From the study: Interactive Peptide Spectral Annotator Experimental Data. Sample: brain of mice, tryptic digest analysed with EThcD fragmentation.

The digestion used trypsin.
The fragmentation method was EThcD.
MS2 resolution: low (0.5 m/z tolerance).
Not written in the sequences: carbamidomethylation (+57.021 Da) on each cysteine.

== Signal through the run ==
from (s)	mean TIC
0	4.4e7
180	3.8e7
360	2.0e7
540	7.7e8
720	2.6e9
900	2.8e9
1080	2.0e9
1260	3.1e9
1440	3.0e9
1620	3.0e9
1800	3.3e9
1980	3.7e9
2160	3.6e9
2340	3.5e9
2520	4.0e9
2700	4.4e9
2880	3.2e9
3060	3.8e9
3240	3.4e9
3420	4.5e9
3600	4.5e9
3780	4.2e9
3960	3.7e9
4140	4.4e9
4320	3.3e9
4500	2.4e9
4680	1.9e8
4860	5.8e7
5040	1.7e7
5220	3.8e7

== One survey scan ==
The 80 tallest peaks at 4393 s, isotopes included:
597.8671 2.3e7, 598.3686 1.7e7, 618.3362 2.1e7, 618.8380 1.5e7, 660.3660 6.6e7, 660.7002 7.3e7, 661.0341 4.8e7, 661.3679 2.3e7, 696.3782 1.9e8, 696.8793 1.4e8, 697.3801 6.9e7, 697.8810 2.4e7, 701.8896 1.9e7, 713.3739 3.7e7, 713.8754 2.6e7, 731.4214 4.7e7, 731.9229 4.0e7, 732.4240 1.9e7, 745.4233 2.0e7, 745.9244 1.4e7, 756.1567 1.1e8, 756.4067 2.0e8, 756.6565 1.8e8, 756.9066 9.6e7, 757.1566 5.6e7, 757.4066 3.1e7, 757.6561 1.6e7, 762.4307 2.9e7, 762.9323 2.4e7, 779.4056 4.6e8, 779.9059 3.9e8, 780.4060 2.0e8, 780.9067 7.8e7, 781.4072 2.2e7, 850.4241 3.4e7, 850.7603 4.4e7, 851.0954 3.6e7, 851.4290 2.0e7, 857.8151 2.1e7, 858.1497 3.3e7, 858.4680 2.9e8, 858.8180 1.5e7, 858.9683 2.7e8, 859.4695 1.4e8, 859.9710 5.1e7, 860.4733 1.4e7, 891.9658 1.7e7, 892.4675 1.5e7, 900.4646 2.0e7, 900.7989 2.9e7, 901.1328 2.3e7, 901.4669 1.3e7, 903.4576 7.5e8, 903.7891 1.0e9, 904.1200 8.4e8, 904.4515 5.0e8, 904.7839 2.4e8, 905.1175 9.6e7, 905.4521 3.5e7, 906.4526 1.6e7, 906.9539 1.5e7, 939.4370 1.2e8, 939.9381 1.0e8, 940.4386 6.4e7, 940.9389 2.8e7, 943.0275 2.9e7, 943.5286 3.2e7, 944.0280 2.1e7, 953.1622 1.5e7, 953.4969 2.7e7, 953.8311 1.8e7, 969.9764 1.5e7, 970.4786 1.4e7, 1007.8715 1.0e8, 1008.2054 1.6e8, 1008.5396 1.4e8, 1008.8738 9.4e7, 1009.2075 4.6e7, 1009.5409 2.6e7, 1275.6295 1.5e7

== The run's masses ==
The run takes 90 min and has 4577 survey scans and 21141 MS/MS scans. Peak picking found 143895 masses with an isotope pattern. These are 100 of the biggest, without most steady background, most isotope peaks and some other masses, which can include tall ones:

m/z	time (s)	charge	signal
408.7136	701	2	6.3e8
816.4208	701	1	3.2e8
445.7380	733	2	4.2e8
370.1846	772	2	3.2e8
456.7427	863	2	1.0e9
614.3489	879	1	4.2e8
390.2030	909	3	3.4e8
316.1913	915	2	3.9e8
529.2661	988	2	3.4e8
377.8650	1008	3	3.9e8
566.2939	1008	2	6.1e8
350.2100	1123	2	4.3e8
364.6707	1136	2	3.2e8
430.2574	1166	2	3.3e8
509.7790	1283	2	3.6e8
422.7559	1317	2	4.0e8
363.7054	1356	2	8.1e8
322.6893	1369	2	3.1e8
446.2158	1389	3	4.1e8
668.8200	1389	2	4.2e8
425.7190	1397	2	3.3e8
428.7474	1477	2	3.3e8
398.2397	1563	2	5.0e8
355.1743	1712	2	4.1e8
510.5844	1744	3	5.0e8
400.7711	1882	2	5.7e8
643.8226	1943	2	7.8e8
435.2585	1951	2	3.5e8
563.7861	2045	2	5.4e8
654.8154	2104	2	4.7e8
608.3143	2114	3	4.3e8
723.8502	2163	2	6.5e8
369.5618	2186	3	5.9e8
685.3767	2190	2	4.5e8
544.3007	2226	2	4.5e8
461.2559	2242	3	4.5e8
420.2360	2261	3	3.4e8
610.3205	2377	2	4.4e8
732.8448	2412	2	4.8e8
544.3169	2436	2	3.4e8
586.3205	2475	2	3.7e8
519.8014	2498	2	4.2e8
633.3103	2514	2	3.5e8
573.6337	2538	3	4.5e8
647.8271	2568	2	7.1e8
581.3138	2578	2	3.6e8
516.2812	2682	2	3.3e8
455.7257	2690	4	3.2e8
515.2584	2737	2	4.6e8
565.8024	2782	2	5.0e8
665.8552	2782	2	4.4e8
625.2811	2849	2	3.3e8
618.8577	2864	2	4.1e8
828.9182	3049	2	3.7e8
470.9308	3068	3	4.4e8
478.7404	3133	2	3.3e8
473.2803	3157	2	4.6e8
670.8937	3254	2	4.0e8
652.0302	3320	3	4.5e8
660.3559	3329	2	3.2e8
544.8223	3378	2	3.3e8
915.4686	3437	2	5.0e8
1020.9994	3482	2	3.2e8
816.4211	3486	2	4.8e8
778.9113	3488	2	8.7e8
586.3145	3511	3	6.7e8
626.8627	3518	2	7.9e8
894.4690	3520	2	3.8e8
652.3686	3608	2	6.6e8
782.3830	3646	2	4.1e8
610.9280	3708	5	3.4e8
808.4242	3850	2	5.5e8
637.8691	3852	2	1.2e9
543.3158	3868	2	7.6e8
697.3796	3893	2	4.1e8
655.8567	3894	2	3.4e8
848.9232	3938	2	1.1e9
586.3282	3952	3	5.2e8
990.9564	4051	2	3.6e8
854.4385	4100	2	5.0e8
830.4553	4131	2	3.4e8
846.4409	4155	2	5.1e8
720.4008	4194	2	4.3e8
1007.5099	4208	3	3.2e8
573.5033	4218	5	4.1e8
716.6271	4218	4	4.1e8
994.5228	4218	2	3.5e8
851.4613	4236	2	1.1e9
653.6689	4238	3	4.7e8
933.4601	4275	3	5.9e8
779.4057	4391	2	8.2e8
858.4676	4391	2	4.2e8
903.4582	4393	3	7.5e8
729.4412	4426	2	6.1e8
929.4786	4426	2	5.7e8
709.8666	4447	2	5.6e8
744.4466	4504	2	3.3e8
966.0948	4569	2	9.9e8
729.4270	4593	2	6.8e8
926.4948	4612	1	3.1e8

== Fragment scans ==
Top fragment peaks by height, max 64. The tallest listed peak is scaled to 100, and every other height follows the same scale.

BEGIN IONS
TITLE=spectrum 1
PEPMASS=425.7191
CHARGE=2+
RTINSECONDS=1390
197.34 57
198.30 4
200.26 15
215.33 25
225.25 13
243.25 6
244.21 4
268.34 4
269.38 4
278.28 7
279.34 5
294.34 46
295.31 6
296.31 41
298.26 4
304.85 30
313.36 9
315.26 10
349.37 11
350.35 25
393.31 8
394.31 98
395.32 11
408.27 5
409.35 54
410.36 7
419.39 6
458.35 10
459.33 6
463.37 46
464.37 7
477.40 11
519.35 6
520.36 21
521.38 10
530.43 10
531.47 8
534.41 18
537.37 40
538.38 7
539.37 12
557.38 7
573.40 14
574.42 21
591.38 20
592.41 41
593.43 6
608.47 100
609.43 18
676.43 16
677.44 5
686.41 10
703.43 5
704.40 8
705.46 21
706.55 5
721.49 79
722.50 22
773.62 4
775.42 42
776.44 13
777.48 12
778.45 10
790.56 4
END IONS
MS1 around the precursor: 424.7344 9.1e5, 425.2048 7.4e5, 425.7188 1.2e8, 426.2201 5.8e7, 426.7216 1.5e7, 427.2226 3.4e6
Labelled peaks:
mz,ion
215.33,a2
225.25,b2-H2O
243.25,b2
278.28,z2
294.34,y2
296.31,b3-H2O
304.85,y5 2+
393.31,z3
409.35,y3
519.35,y4-H2O
520.36,y4-NH3
521.38,z4
537.37,y4
539.37,b5-H2O
557.38,b5
574.42,c5
591.38,y5-NH3
592.41,z5
608.47,y5
676.43,a6
686.41,b6-H2O
703.43,y6-H2O
704.40,b6
705.46,z6
721.49,y6 or c6
Match: EIAQDFK (98%)
Protein: Histone H3.3 (H3-3a, P84244) (or a close relative)

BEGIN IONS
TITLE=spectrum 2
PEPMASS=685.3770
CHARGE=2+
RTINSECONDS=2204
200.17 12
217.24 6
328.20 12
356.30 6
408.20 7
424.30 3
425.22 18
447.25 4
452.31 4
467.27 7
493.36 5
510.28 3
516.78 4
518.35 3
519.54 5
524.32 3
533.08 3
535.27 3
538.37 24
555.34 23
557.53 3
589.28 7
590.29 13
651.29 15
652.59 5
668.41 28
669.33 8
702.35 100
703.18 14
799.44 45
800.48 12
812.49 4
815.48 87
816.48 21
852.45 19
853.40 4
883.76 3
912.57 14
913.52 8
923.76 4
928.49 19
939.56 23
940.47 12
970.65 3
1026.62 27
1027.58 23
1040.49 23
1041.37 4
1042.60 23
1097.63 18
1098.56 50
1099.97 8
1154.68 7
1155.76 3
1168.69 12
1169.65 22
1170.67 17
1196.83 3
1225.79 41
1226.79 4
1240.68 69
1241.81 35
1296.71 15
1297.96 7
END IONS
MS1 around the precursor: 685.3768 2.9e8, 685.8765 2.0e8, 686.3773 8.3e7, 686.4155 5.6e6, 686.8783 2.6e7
Labelled peaks:
mz,ion
200.17,b3
328.20,b4
408.20,y9 2+
424.30,b5-H2O
425.22,b5-NH3
447.25,y5
518.35,z6
538.37,b6-NH3
555.34,b6
589.28,z7
668.41,b7
702.35,y8
799.44,z9
815.48,y9
912.57,z10
928.49,y10
1026.62,z11
1042.60,y11
1098.56,c12
1154.68,z12
1169.65,c13
1170.67,y12
1225.79,z13
1240.68,c14
1296.71,z14
Match: GAAQNIIPASTGAAK (99%)
Protein: Glyceraldehyde-3-phosphate dehydrogenase (Gapdh, P16858)

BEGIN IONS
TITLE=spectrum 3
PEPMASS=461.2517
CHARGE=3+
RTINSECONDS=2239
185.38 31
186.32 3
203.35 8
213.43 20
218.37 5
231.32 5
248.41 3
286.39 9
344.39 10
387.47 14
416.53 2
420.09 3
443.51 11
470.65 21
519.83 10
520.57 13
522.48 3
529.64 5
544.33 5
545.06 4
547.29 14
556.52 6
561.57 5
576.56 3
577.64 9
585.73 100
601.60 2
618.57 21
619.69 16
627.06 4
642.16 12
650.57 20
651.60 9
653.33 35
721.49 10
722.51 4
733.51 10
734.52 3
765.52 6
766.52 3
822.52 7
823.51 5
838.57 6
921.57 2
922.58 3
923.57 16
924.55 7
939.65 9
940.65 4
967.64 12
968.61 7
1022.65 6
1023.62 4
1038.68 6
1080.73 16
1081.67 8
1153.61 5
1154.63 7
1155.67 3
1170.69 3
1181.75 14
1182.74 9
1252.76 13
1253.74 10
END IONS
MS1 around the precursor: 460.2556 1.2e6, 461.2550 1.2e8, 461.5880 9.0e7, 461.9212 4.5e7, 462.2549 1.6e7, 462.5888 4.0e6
Labelled peaks:
mz,ion
185.38,a2
213.43,b2
218.37,y2
344.39,b3
443.51,b4
470.65,y9 2+
519.83,y10 2+
561.57,c5
577.64,z11 2+
585.73,y11 2+
618.57,c6
642.16,y12 2+
650.57,z6
733.51,c7
765.52,z7
822.52,z8
838.57,y8
923.57,z9
939.65,y9
967.64,c9
1022.65,z10
1038.68,y10
1080.73,c10
1153.61,z11
1181.75,c11
1252.76,c12
Match: VIMVTGDHPITAK (99%)
Protein: Sodium/potassium-transporting ATPase subunit alpha-1 (Atp1a1, Q8VDN2) (or a close relative)

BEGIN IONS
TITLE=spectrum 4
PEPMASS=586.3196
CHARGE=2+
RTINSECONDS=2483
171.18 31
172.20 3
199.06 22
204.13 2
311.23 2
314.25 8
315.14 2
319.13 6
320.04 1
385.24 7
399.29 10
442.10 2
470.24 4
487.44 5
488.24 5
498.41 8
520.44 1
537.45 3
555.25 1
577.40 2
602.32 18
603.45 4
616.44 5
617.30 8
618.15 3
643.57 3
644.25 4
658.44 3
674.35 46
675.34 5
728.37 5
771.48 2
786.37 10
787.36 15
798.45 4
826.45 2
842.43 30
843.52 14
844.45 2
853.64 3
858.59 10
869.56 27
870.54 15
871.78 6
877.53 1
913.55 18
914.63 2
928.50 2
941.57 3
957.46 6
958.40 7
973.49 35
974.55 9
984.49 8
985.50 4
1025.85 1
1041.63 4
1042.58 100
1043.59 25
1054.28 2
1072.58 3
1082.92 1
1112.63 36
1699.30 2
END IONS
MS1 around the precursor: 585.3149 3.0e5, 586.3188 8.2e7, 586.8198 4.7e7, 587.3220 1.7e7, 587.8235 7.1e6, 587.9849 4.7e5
Labelled peaks:
mz,ion
171.18,a2
199.06,b2
204.13,y2
314.25,b3
319.13,y3
385.24,b4
470.24,a5
498.41,b5
555.25,b6
577.40,parent-H2O 2+
617.30,y6
658.44,z7
674.35,y7
771.48,z8
787.36,y8
842.43,z9
853.64,b9
858.59,y9
957.46,z10
973.49,y10
1042.58,c11
1072.58,y11
Match: VVDALGNAIDGK (99%)
Protein: ATP synthase F(1) complex subunit alpha, mitochondrial (Atp5f1a, Q03265)

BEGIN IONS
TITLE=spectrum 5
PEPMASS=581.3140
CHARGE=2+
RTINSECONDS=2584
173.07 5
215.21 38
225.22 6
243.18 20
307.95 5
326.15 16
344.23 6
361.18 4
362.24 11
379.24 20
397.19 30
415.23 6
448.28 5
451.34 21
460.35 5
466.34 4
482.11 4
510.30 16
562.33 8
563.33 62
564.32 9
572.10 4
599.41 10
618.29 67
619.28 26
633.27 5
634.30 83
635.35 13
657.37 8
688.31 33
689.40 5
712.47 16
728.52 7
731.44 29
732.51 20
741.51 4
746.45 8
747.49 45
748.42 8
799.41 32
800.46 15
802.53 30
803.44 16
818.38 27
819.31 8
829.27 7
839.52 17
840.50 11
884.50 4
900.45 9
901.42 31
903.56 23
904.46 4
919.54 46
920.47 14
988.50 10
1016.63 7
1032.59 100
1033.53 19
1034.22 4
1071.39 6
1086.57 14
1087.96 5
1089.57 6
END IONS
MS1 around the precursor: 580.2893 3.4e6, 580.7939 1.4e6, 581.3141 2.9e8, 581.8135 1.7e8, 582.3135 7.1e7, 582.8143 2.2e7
Labelled peaks:
mz,ion
215.21,a2
225.22,b2-H2O
243.18,b2
326.15,b3-H2O
344.23,b3
362.24,y3-NH3
379.24,y3
397.19,b4-H2O
415.23,b4
448.28,y4-H2O
460.35,y9 2+
466.34,y4
510.30,b5-H2O
563.33,y5
599.41,b6
618.29,z6
634.30,y6
731.44,z7
747.49,y7
802.53,z8
818.38,y8
884.50,b9
901.42,c9
903.56,z9
919.54,y9
1016.63,z10
1032.59,y10 or c10
Match: EITALAPSTMK (99%)
Protein: Actin, cytoplasmic 2 (Actg1, P63260) (or a close relative)

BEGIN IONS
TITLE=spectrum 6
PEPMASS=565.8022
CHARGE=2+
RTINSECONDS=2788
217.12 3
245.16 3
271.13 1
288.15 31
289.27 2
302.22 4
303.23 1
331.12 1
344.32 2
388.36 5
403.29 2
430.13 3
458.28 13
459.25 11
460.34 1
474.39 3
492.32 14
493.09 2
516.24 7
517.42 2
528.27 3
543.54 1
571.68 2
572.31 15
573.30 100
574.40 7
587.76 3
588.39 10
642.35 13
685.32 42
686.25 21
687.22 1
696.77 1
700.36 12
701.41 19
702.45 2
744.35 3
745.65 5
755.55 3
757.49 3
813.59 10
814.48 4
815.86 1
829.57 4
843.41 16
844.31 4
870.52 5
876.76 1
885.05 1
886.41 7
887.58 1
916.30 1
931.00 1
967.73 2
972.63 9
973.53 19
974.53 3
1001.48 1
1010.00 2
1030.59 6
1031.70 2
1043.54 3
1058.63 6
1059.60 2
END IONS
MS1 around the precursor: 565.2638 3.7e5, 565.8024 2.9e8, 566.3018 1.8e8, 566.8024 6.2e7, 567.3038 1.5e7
Labelled peaks:
mz,ion
217.12,a2
245.16,b2
288.15,y2
302.22,b3
430.13,b4
458.28,z4
474.39,y4
492.32,y9 2+
572.31,z5
588.39,y5
685.32,z6
700.36,a7
701.41,y6
813.59,z7
829.57,y7
843.41,b8
870.52,z8
886.41,y8
973.53,c9
Match: FPGQLNADLR (99%)
Protein: Tubulin beta-4A chain (Tubb4a, Q9D6F9) (or a close relative)

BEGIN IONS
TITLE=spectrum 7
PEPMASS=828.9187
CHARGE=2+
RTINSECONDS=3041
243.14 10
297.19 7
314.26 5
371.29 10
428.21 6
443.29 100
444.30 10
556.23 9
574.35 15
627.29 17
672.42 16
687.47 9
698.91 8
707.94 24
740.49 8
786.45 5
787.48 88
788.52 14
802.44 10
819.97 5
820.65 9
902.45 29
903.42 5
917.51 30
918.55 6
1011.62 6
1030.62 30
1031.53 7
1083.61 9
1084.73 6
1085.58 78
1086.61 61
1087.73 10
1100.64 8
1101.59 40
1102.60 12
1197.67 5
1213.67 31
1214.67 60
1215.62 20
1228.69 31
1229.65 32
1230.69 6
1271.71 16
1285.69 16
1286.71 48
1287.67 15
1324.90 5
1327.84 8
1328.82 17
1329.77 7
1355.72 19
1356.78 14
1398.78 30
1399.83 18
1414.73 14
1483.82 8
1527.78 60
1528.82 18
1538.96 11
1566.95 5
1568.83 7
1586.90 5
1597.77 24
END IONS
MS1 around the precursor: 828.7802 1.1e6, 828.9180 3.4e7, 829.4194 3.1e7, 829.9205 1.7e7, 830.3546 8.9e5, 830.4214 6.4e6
Labelled peaks:
mz,ion
243.14,b2
371.29,b3
428.21,b4
443.29,y4
556.23,b5
574.35,y5
627.29,b6
687.47,y6
707.94,y13 2+
740.49,b7
786.45,z7
802.44,y7
819.97,parent-H2O 2+
917.51,y8
1030.62,y9
1083.61,b10
1085.58,z10
1100.64,c10
1101.59,y10
1197.67,b11-NH3
1213.67,z11
1214.67,b11
1229.65,y11
1286.71,y12
1328.82,c12
1398.78,z13
1414.73,y13
1527.78,z14 or c14
Match: LEQGQAIDDLMPAQK (99%)
Protein: Creatine kinase B-type (Ckb, Q04447)

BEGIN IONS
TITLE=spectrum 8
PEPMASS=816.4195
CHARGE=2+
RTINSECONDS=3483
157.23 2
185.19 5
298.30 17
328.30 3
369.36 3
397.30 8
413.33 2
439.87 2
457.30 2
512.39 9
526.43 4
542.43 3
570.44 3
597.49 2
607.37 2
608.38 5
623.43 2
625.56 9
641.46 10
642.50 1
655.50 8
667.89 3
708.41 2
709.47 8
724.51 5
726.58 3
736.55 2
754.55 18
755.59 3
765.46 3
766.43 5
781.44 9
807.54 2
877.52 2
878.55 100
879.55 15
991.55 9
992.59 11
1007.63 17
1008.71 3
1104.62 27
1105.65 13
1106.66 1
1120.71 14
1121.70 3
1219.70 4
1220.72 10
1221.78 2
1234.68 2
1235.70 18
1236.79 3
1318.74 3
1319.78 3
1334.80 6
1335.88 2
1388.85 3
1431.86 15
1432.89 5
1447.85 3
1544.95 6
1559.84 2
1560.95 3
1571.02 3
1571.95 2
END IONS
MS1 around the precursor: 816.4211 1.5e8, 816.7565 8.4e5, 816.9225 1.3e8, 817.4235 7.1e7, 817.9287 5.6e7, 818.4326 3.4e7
Labelled peaks:
mz,ion
185.19,b2
298.30,b3
369.36,a4
397.30,b4
512.39,b5
597.49,a6
607.37,z5
623.43,y5
625.56,b6
667.89,y12 2+
708.41,z6
724.51,y6
726.58,a7
754.55,b7
765.46,z7
781.44,y7
807.54,parent-H2O 2+
878.55,y8
991.55,z9
1007.63,y9
1104.62,z10
1120.71,y10
1219.70,z11
1235.70,y11
1318.74,z12
1334.80,y12
1431.86,z13
1447.85,y13
1544.95,z14
1560.95,y14
Match: AILVDLEPGTM[Oxidation]DSVR (99%)
Protein: Tubulin beta-2A chain (Tubb2a, Q7TMM9) (or a close relative)

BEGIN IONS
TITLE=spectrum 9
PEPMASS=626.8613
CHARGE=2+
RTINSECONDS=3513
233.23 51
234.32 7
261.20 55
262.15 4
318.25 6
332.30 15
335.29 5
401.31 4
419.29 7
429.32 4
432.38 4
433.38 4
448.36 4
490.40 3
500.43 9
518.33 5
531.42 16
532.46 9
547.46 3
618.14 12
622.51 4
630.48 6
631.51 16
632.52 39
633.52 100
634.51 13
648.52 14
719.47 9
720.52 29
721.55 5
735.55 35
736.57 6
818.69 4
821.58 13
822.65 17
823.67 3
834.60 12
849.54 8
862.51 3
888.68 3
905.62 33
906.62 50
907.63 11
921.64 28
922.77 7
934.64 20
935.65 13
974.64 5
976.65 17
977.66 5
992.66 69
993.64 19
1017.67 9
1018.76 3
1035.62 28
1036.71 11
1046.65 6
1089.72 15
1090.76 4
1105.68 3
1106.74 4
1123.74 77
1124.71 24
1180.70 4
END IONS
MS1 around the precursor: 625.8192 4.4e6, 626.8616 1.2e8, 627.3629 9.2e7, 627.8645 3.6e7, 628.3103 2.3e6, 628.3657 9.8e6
Labelled peaks:
mz,ion
233.23,a2
261.20,b2
318.25,y3-NH3
332.30,b3
335.29,y3
401.31,b4-H2O
419.29,b4
432.38,z4
448.36,y4
490.40,a5
500.43,b5-H2O
518.33,b5
531.42,z5
547.46,y5
618.14,parent-H2O 2+
622.51,c6
630.48,y6-H2O
631.51,y6-NH3
632.52,z6
648.52,y6
719.47,z7
735.55,y7
818.69,z8
822.65,c8
834.60,y8
905.62,z9
921.64,y9
974.64,y10-H2O
976.65,z10
992.66,y10
1089.72,z11
1105.68,y11
1106.74,b11
1123.74,c11
Match: FLASVSTVLTSK (50%); else FIASVSTVLTSK (50%)
Leucine and isoleucine cannot be told apart here.
Protein: Alpha globin 1 (Hba-a1, Q91VB8)

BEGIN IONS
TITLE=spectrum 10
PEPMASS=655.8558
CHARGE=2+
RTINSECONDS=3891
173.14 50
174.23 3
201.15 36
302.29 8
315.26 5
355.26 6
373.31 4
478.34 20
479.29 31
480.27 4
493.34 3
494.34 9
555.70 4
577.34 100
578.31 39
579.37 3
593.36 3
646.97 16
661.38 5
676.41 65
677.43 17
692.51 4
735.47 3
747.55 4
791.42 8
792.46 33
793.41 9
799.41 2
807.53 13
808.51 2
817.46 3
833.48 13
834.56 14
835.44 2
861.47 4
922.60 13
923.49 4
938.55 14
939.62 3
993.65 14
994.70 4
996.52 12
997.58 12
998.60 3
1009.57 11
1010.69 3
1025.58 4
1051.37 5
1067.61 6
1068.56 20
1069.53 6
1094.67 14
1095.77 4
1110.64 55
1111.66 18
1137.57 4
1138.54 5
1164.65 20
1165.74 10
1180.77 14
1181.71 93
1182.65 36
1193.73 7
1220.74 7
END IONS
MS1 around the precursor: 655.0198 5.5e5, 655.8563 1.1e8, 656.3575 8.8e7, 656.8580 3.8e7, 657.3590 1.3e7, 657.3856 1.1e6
Labelled peaks:
mz,ion
173.14,a2
201.15,b2
302.29,b3
315.26,z3
355.26,b4-H2O
373.31,b4
478.34,z4
494.34,y4
577.34,z5
593.36,y5
646.97,parent-H2O 2+
676.41,z6
692.51,y6
735.47,c7
791.42,z7
799.41,b8-H2O
807.53,y7
817.46,b8
834.56,c8
922.60,z8
938.55,y8
993.65,z9
997.58,c9
1009.57,y9
1068.56,c10
1094.67,z10
1110.64,y10
1164.65,b11
1181.71,c11
1193.73,z11
Match: TVTAMDVVYALK (99%)
Protein: Histone H4 (H4c1, P62806)

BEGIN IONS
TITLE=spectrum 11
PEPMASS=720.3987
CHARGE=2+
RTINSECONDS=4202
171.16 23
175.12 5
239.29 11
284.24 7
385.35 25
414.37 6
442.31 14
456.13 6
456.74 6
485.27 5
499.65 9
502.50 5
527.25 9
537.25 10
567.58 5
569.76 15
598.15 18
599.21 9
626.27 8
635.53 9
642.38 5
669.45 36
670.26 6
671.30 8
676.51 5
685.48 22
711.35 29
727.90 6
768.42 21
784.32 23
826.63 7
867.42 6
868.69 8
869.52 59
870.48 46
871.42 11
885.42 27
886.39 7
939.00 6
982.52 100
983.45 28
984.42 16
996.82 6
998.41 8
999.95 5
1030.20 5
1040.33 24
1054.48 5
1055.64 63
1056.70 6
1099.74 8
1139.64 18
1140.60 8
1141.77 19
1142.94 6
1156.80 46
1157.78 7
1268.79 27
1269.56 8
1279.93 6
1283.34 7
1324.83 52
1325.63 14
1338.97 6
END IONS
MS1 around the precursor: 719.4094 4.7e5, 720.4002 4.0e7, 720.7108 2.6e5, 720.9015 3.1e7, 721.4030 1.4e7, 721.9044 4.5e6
Labelled peaks:
mz,ion
171.16,b2
175.12,y1
284.24,b3
385.35,b4
414.37,a5
442.31,b5
485.27,y3
598.15,z4
635.53,y11 2+
669.45,z5
685.48,y5
711.35,parent-H2O 2+
768.42,z6
784.32,y6
826.63,b9
867.42,y7-H2O
869.52,z7
885.42,y7
982.52,z8
998.41,y8
1055.64,y9
1139.64,y10-NH3
1156.80,y10
1324.83,z12
Match: VALTGLTVAEYFR (99%)
Protein: ATP synthase F(1) complex catalytic subunit beta, mitochondrial (Atp5f1b, P56480)

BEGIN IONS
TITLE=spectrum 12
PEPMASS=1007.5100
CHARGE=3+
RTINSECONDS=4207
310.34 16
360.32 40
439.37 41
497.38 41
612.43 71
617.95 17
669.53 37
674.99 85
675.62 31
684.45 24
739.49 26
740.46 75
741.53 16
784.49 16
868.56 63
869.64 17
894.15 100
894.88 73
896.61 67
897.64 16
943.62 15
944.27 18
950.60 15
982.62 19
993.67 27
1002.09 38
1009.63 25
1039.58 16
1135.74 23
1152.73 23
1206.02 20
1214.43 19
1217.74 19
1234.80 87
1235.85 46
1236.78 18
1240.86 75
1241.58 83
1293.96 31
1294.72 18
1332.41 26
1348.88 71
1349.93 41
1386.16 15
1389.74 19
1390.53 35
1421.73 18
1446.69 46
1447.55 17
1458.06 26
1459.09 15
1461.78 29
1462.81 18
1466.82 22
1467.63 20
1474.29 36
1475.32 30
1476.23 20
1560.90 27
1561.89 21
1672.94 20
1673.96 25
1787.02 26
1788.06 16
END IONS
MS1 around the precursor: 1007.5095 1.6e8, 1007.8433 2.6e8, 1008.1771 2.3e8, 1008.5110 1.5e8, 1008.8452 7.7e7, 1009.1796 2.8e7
Labelled peaks:
mz,ion
612.43,c5
684.45,y6
739.49,y13 2+
740.46,c6
868.56,c7
894.15,y16 2+
896.61,y8
943.62,y17 2+
982.62,c8
993.67,z9
1009.63,y9
1039.58,c9
1135.74,b10
1152.73,c10
1206.02,z22 2+
1217.74,b11-NH3
1234.80,b11
1293.96,y23 2+
1332.41,c24 2+
1348.88,c12 or y12
1386.16,z25 2+
1446.69,c26 2+
1461.78,z13 or c13
1560.90,z14 or c14
1672.94,b15 or y15-NH3
1673.96,z15
1787.02,c16 or y16
Match: YASICQQNGIVPIVEPEILPDGDHDLK (99%)
Protein: Fructose-bisphosphate aldolase A (Aldoa, P05064) (or a close relative)

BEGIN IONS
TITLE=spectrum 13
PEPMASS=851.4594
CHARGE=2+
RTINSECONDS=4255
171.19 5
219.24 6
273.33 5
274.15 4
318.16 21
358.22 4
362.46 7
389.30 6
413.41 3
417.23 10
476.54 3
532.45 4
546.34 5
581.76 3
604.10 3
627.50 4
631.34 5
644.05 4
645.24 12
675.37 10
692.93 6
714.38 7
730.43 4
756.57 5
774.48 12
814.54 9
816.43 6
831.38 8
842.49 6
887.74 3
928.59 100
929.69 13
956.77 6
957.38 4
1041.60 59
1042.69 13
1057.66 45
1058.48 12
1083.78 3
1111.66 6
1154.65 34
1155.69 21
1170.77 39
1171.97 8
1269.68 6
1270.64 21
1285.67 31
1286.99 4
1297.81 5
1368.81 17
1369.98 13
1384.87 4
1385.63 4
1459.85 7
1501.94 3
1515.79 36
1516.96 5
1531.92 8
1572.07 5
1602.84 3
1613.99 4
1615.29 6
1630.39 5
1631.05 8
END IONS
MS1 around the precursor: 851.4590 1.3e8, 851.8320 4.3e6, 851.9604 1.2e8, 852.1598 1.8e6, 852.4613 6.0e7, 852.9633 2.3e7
Labelled peaks:
mz,ion
171.19,b2
318.16,b3
389.30,a4
417.23,b4
532.45,b5
627.50,b6-H2O
631.34,y5
645.24,b6
692.93,y12 2+
714.38,z6
730.43,y6
756.57,b7-H2O
774.48,b7
814.54,y7-NH3
831.38,y7
842.49,parent-H2O 2+
928.59,y8
1041.60,z9
1057.66,y9
1154.65,z10
1170.77,y10
1269.68,z11
1285.67,y11
1368.81,z12
1384.87,y12
1515.79,z13
1531.92,y13
1613.99,y14-NH3
1631.05,y14
Match: AVFVDLEPTVIDEVR (99%)
Protein: Tubulin alpha-1A chain (Tuba1a, P68369) (or a close relative)

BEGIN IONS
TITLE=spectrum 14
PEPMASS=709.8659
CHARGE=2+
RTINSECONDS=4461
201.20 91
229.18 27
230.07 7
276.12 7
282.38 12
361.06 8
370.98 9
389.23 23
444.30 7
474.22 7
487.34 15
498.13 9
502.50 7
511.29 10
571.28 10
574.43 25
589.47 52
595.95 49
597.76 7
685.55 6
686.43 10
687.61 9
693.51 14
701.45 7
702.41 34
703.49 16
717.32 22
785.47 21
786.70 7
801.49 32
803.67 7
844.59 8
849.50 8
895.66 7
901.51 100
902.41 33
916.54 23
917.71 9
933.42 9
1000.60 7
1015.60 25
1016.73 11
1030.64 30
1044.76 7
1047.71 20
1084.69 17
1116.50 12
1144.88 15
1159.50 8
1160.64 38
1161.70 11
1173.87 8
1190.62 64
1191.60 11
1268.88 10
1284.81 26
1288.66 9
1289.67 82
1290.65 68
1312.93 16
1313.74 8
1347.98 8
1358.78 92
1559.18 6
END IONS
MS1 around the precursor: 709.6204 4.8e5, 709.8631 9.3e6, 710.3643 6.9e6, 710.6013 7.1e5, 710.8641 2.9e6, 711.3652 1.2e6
Labelled peaks:
mz,ion
201.20,a2
229.18,b2
276.12,y2
361.06,a3
389.23,y3 or b3
502.50,y4
589.47,y5
595.95,y10 2+
685.55,y6-NH3
686.43,z6
702.41,y6
717.32,b6
785.47,z7
801.49,y7
916.54,y8
1030.64,y9
1160.64,c10
1190.62,y10
1289.67,c11
Match: DICNDVLSLLEK (99%)
Protein: 14-3-3 protein zeta/delta (Ywhaz, P63101)

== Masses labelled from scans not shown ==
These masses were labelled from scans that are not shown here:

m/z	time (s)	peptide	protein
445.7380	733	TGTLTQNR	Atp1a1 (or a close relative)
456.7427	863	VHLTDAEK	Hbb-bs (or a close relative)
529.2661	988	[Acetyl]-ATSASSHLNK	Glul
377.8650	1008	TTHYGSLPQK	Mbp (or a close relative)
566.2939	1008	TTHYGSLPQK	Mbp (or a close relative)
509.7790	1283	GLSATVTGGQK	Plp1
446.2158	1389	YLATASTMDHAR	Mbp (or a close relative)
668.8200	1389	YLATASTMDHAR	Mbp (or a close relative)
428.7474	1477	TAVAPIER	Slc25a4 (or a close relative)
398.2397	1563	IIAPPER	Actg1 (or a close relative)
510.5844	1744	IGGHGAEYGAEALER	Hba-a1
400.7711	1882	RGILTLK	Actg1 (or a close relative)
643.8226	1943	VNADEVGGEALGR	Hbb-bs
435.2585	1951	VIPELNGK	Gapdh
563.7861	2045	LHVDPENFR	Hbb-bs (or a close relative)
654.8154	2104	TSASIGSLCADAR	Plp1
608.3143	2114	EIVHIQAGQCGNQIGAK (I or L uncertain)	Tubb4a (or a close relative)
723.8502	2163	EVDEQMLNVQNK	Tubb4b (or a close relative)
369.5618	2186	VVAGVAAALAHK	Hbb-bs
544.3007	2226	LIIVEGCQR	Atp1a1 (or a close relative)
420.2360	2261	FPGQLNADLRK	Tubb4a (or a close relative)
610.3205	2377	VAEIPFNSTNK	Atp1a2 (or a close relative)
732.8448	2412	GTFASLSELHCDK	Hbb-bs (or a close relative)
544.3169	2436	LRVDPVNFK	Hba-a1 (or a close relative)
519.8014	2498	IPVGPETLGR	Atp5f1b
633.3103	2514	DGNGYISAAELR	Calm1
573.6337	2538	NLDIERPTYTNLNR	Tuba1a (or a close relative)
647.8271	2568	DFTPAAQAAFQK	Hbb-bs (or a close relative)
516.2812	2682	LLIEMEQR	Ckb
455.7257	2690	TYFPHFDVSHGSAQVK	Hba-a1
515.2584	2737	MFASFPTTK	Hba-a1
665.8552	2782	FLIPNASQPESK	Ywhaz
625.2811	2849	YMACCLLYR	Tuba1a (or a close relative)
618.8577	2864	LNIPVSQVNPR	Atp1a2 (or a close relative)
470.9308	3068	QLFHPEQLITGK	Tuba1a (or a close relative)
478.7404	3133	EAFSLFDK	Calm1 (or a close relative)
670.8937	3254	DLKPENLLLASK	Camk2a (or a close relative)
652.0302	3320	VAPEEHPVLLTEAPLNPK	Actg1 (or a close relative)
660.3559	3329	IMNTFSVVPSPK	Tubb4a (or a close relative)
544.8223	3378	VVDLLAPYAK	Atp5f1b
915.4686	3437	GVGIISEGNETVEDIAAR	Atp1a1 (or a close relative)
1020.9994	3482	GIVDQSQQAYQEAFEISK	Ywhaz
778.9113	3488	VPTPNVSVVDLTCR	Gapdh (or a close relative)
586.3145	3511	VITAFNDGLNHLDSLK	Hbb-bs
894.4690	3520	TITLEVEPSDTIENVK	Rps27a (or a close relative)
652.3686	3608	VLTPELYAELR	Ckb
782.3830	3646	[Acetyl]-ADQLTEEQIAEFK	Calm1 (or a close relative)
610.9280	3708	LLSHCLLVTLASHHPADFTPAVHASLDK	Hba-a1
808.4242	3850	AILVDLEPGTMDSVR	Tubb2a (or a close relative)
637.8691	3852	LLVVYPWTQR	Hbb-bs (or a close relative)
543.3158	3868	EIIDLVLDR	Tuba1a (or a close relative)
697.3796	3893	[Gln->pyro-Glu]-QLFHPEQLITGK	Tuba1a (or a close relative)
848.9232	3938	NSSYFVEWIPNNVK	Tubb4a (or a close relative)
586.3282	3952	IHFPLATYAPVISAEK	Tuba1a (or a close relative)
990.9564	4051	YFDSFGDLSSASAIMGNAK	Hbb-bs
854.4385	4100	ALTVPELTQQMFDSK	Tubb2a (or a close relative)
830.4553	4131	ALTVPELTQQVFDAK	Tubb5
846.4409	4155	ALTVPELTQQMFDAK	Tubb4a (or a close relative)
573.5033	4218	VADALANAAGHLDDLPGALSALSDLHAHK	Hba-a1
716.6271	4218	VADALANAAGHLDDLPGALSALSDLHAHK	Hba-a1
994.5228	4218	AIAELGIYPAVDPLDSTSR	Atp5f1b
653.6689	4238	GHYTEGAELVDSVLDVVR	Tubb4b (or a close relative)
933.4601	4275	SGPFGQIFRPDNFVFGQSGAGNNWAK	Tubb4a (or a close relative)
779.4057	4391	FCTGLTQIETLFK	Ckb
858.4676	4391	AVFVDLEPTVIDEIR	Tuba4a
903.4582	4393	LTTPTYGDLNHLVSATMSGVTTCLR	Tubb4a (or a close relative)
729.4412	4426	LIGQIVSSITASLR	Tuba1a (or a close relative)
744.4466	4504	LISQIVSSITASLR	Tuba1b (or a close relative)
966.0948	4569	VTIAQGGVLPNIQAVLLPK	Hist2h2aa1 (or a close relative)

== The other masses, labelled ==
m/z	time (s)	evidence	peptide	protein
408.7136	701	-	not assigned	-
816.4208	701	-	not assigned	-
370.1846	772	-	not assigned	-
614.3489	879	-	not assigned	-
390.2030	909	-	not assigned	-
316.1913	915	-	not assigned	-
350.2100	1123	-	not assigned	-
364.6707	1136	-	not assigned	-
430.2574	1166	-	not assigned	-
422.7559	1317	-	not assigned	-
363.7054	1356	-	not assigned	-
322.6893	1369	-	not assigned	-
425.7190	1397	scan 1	EIAQDFK	H3-3a (or a close relative)
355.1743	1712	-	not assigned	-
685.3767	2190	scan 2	GAAQNIIPASTGAAK	Gapdh
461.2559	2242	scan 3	VIMVTGDHPITAK	Atp1a1 (or a close relative)
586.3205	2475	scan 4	VVDALGNAIDGK	Atp5f1a
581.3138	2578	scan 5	EITALAPSTMK	Actg1 (or a close relative)
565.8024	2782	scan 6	FPGQLNADLR	Tubb4a (or a close relative)
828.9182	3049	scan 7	LEQGQAIDDLMPAQK	Ckb
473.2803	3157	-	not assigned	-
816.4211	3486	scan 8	AILVDLEPGTM[Oxidation]DSVR	Tubb2a (or a close relative)
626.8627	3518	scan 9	FLASVSTVLTSK (I or L uncertain)	Hba-a1
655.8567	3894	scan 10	TVTAMDVVYALK	H4c1
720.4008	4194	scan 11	VALTGLTVAEYFR	Atp5f1b
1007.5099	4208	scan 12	YASICQQNGIVPIVEPEILPDGDHDLK	Aldoa (or a close relative)
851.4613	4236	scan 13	AVFVDLEPTVIDEVR	Tuba1a (or a close relative)
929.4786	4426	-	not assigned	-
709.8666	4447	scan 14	DICNDVLSLLEK	Ywhaz
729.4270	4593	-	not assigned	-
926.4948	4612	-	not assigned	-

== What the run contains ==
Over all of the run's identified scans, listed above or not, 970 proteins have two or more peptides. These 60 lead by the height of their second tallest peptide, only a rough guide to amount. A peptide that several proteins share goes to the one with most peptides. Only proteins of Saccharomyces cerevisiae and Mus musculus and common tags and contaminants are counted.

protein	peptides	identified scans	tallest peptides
Tubulin alpha-1A chain (Tuba1a, P68369) (or a close relative)	27	214	1.1e9 1.1e9 7.6e8
Beta-globin (Hbb-bs, A8DUK4)	12	111	1.2e9 1.0e9 7.8e8
Tubulin beta-4A chain (Tubb4a, Q9D6F9)	24	182	1.1e9 8.3e8 7.5e8
Actin, cytoplasmic 2 (Actg1, P63260)	21	208	7.5e8 7.0e8 5.7e8
Isoform 4 of Myelin basic protein (Mbp, P04370-4)	10	71	7.7e8 6.9e8 6.1e8
Creatine kinase B-type (Ckb, Q04447)	19	129	8.2e8 6.6e8 3.7e8
Alpha globin 1 (Hba-a1, Q91VB8)	8	108	7.9e8 5.0e8 4.6e8
Tubulin beta-2A chain (Tubb2a, Q7TMM9)	7	57	5.5e8 5.0e8 2.9e8
Tubulin beta-4B chain (Tubb4b, P68372)	6	35	6.5e8 4.7e8 4.3e8
Sodium/potassium-transporting ATPase subunit alpha-1 (Atp1a1, Q8VDN2)	44	115	5.0e8 4.5e8 4.5e8
Glyceraldehyde-3-phosphate dehydrogenase (Gapdh, P16858)	16	97	8.7e8 4.5e8 4.3e8
14-3-3 protein zeta/delta (Ywhaz, P63101)	12	36	5.6e8 4.4e8 3.2e8
Histone H2A type 2-A (Hist2h2aa1, Q6GSS7) (or a close relative)	5	13	9.9e8 4.3e8 4.2e8
ATP synthase F(1) complex catalytic subunit beta, mitochondrial (Atp5f1b, P56480)	25	105	4.3e8 4.2e8 3.5e8
Sodium/potassium-transporting ATPase subunit alpha-2 (Atp1a2, Q6PIE5)	28	52	4.4e8 4.1e8 1.5e8
Histone H2B type 1-C/E/G (H2bc4, Q6ZWY9) (or a close relative)	5	24	9.3e8 4.1e8 2.9e8
ADP/ATP translocase 1 (Slc25a4, P48962)	17	43	6.0e8 3.9e8 3.3e8
Myelin proteolipid protein (Plp1, P60202)	6	23	4.7e8 3.6e8 3.0e8
Calmodulin-1 (Calm1, P0DP26)	11	38	4.1e8 3.5e8 3.3e8
Histone H4 (H4c1, P62806)	6	21	3.4e8 3.2e8 2.2e8
Histone H3.3 (H3-3a, P84244) (or a close relative)	4	14	3.3e8 3.0e8 2.6e8
Alpha-enolase (Eno1, P17182)	20	88	3.1e8 2.9e8 1.9e8
Fructose-bisphosphate aldolase A (Aldoa, P05064)	27	78	3.2e8 2.9e8 2.4e8
Malate dehydrogenase, mitochondrial (Mdh2, P08249)	19	51	3.0e8 2.9e8 2.2e8
ATP synthase F(1) complex subunit alpha, mitochondrial (Atp5f1a, Q03265)	28	84	3.7e8 2.8e8 2.8e8
2',3'-cyclic-nucleotide 3'-phosphodiesterase (Cnp, P16330)	24	59	3.6e8 2.8e8 2.2e8
14-3-3 protein gamma (Ywhag, P61982)	16	36	7.6e8 2.8e8 2.1e8
Peptidyl-prolyl cis-trans isomerase A (Ppia, P17742)	8	31	2.9e8 2.8e8 2.7e8
Malate dehydrogenase, cytoplasmic (Mdh1, P14152)	13	33	3.0e8 2.7e8 2.6e8
Dihydropyrimidinase-related protein 2 (Dpysl2, O08553)	31	109	3.1e8 2.6e8 2.4e8
Ubiquitin-ribosomal protein eS31 fusion protein (Rps27a, P62983)	5	21	3.8e8 2.5e8 2.3e8
Pyruvate kinase PKM (Pkm, P52480)	33	87	2.7e8 2.4e8 1.6e8
Guanine nucleotide-binding protein G(o) subunit alpha (Gnao1, P18872)	16	44	2.6e8 2.4e8 1.4e8
Glutamine synthetase (Glul, P15105)	21	39	3.4e8 2.4e8 1.1e8
Brain acid soluble protein 1 (Basp1, Q91XV3)	12	23	2.3e8 2.3e8 2.3e8
Sodium/potassium-transporting ATPase subunit alpha-3 (Atp1a3, Q6PIC6)	26	103	2.6e8 2.2e8 2.1e8
Sodium/potassium-transporting ATPase subunit beta-1 (Atp1b1, P14094)	13	31	4.9e8 2.2e8 2.2e8
Heat shock cognate 71 kDa protein (Hspa8, P63017)	32	87	4.4e8 2.1e8 2.1e8
Thy-1 membrane glycoprotein (Thy1, P01831)	4	14	2.4e8 2.1e8 1.6e8
Tubulin alpha-4A chain (Tuba4a, P68368)	4	10	4.2e8 2.1e8 1.7e8
Syntaxin-binding protein 1 (Stxbp1, O08599)	30	70	2.2e8 2.0e8 1.7e8
Gamma-enolase (Eno2, P17183)	14	33	2.9e8 1.9e8 1.7e8
Tubulin alpha-1B chain (Tuba1b, P05213) (or a close relative)	3	18	3.3e8 1.9e8 1.3e8
Calcium/calmodulin-dependent protein kinase type II subunit alpha (Camk2a, P11798)	24	50	4.0e8 1.8e8 1.4e8
Guanine nucleotide-binding protein G(I)/G(S)/G(T) subunit beta-1 (Gnb1, P62874)	14	33	2.6e8 1.8e8 1.7e8
Phosphoglycerate mutase 1 (Pgam1, Q9DBJ1)	11	29	1.8e8 1.8e8 1.1e8
Aspartate aminotransferase, mitochondrial (Got2, P05202)	22	45	1.8e8 1.6e8 1.5e8
L-lactate dehydrogenase B chain (Ldhb, P16125)	12	25	2.1e8 1.6e8 1.1e8
Neuronal membrane glycoprotein M6-a (Gpm6a, P35802)	5	14	1.7e8 1.6e8 8.6e7
Aconitate hydratase, mitochondrial (Aco2, Q99KI0)	33	70	2.3e8 1.5e8 1.2e8
Non-selective voltage-gated ion channel VDAC1 (Vdac1, Q60932)	16	47	3.1e8 1.5e8 1.4e8
Fructose-bisphosphate aldolase C (Aldoc, P05063)	20	38	3.0e8 1.5e8 1.0e8
Elongation factor 1-alpha 1 (Eef1a1, P10126)	14	37	1.5e8 1.5e8 1.4e8
Triosephosphate isomerase (Tpi1, P17751)	14	31	2.4e8 1.5e8 1.4e8
Alpha-synuclein (Snca, O55042)	6	14	1.9e8 1.5e8 9.3e7
Tubulin beta-5 chain (Tubb5, P99024)	4	12	3.4e8 1.5e8 6.5e7
Heat shock protein HSP 90-alpha (Hsp90aa1, P07901)	33	64	2.6e8 1.4e8 1.3e8
14-3-3 protein epsilon (Ywhae, P62259)	14	37	1.6e8 1.4e8 1.2e8
Cofilin-1 (Cfl1, P18760)	10	26	2.0e8 1.4e8 7.9e7
Cytochrome c oxidase subunit 2 (Mtco2, P00405)	5	13	1.9e8 1.4e8 2.8e7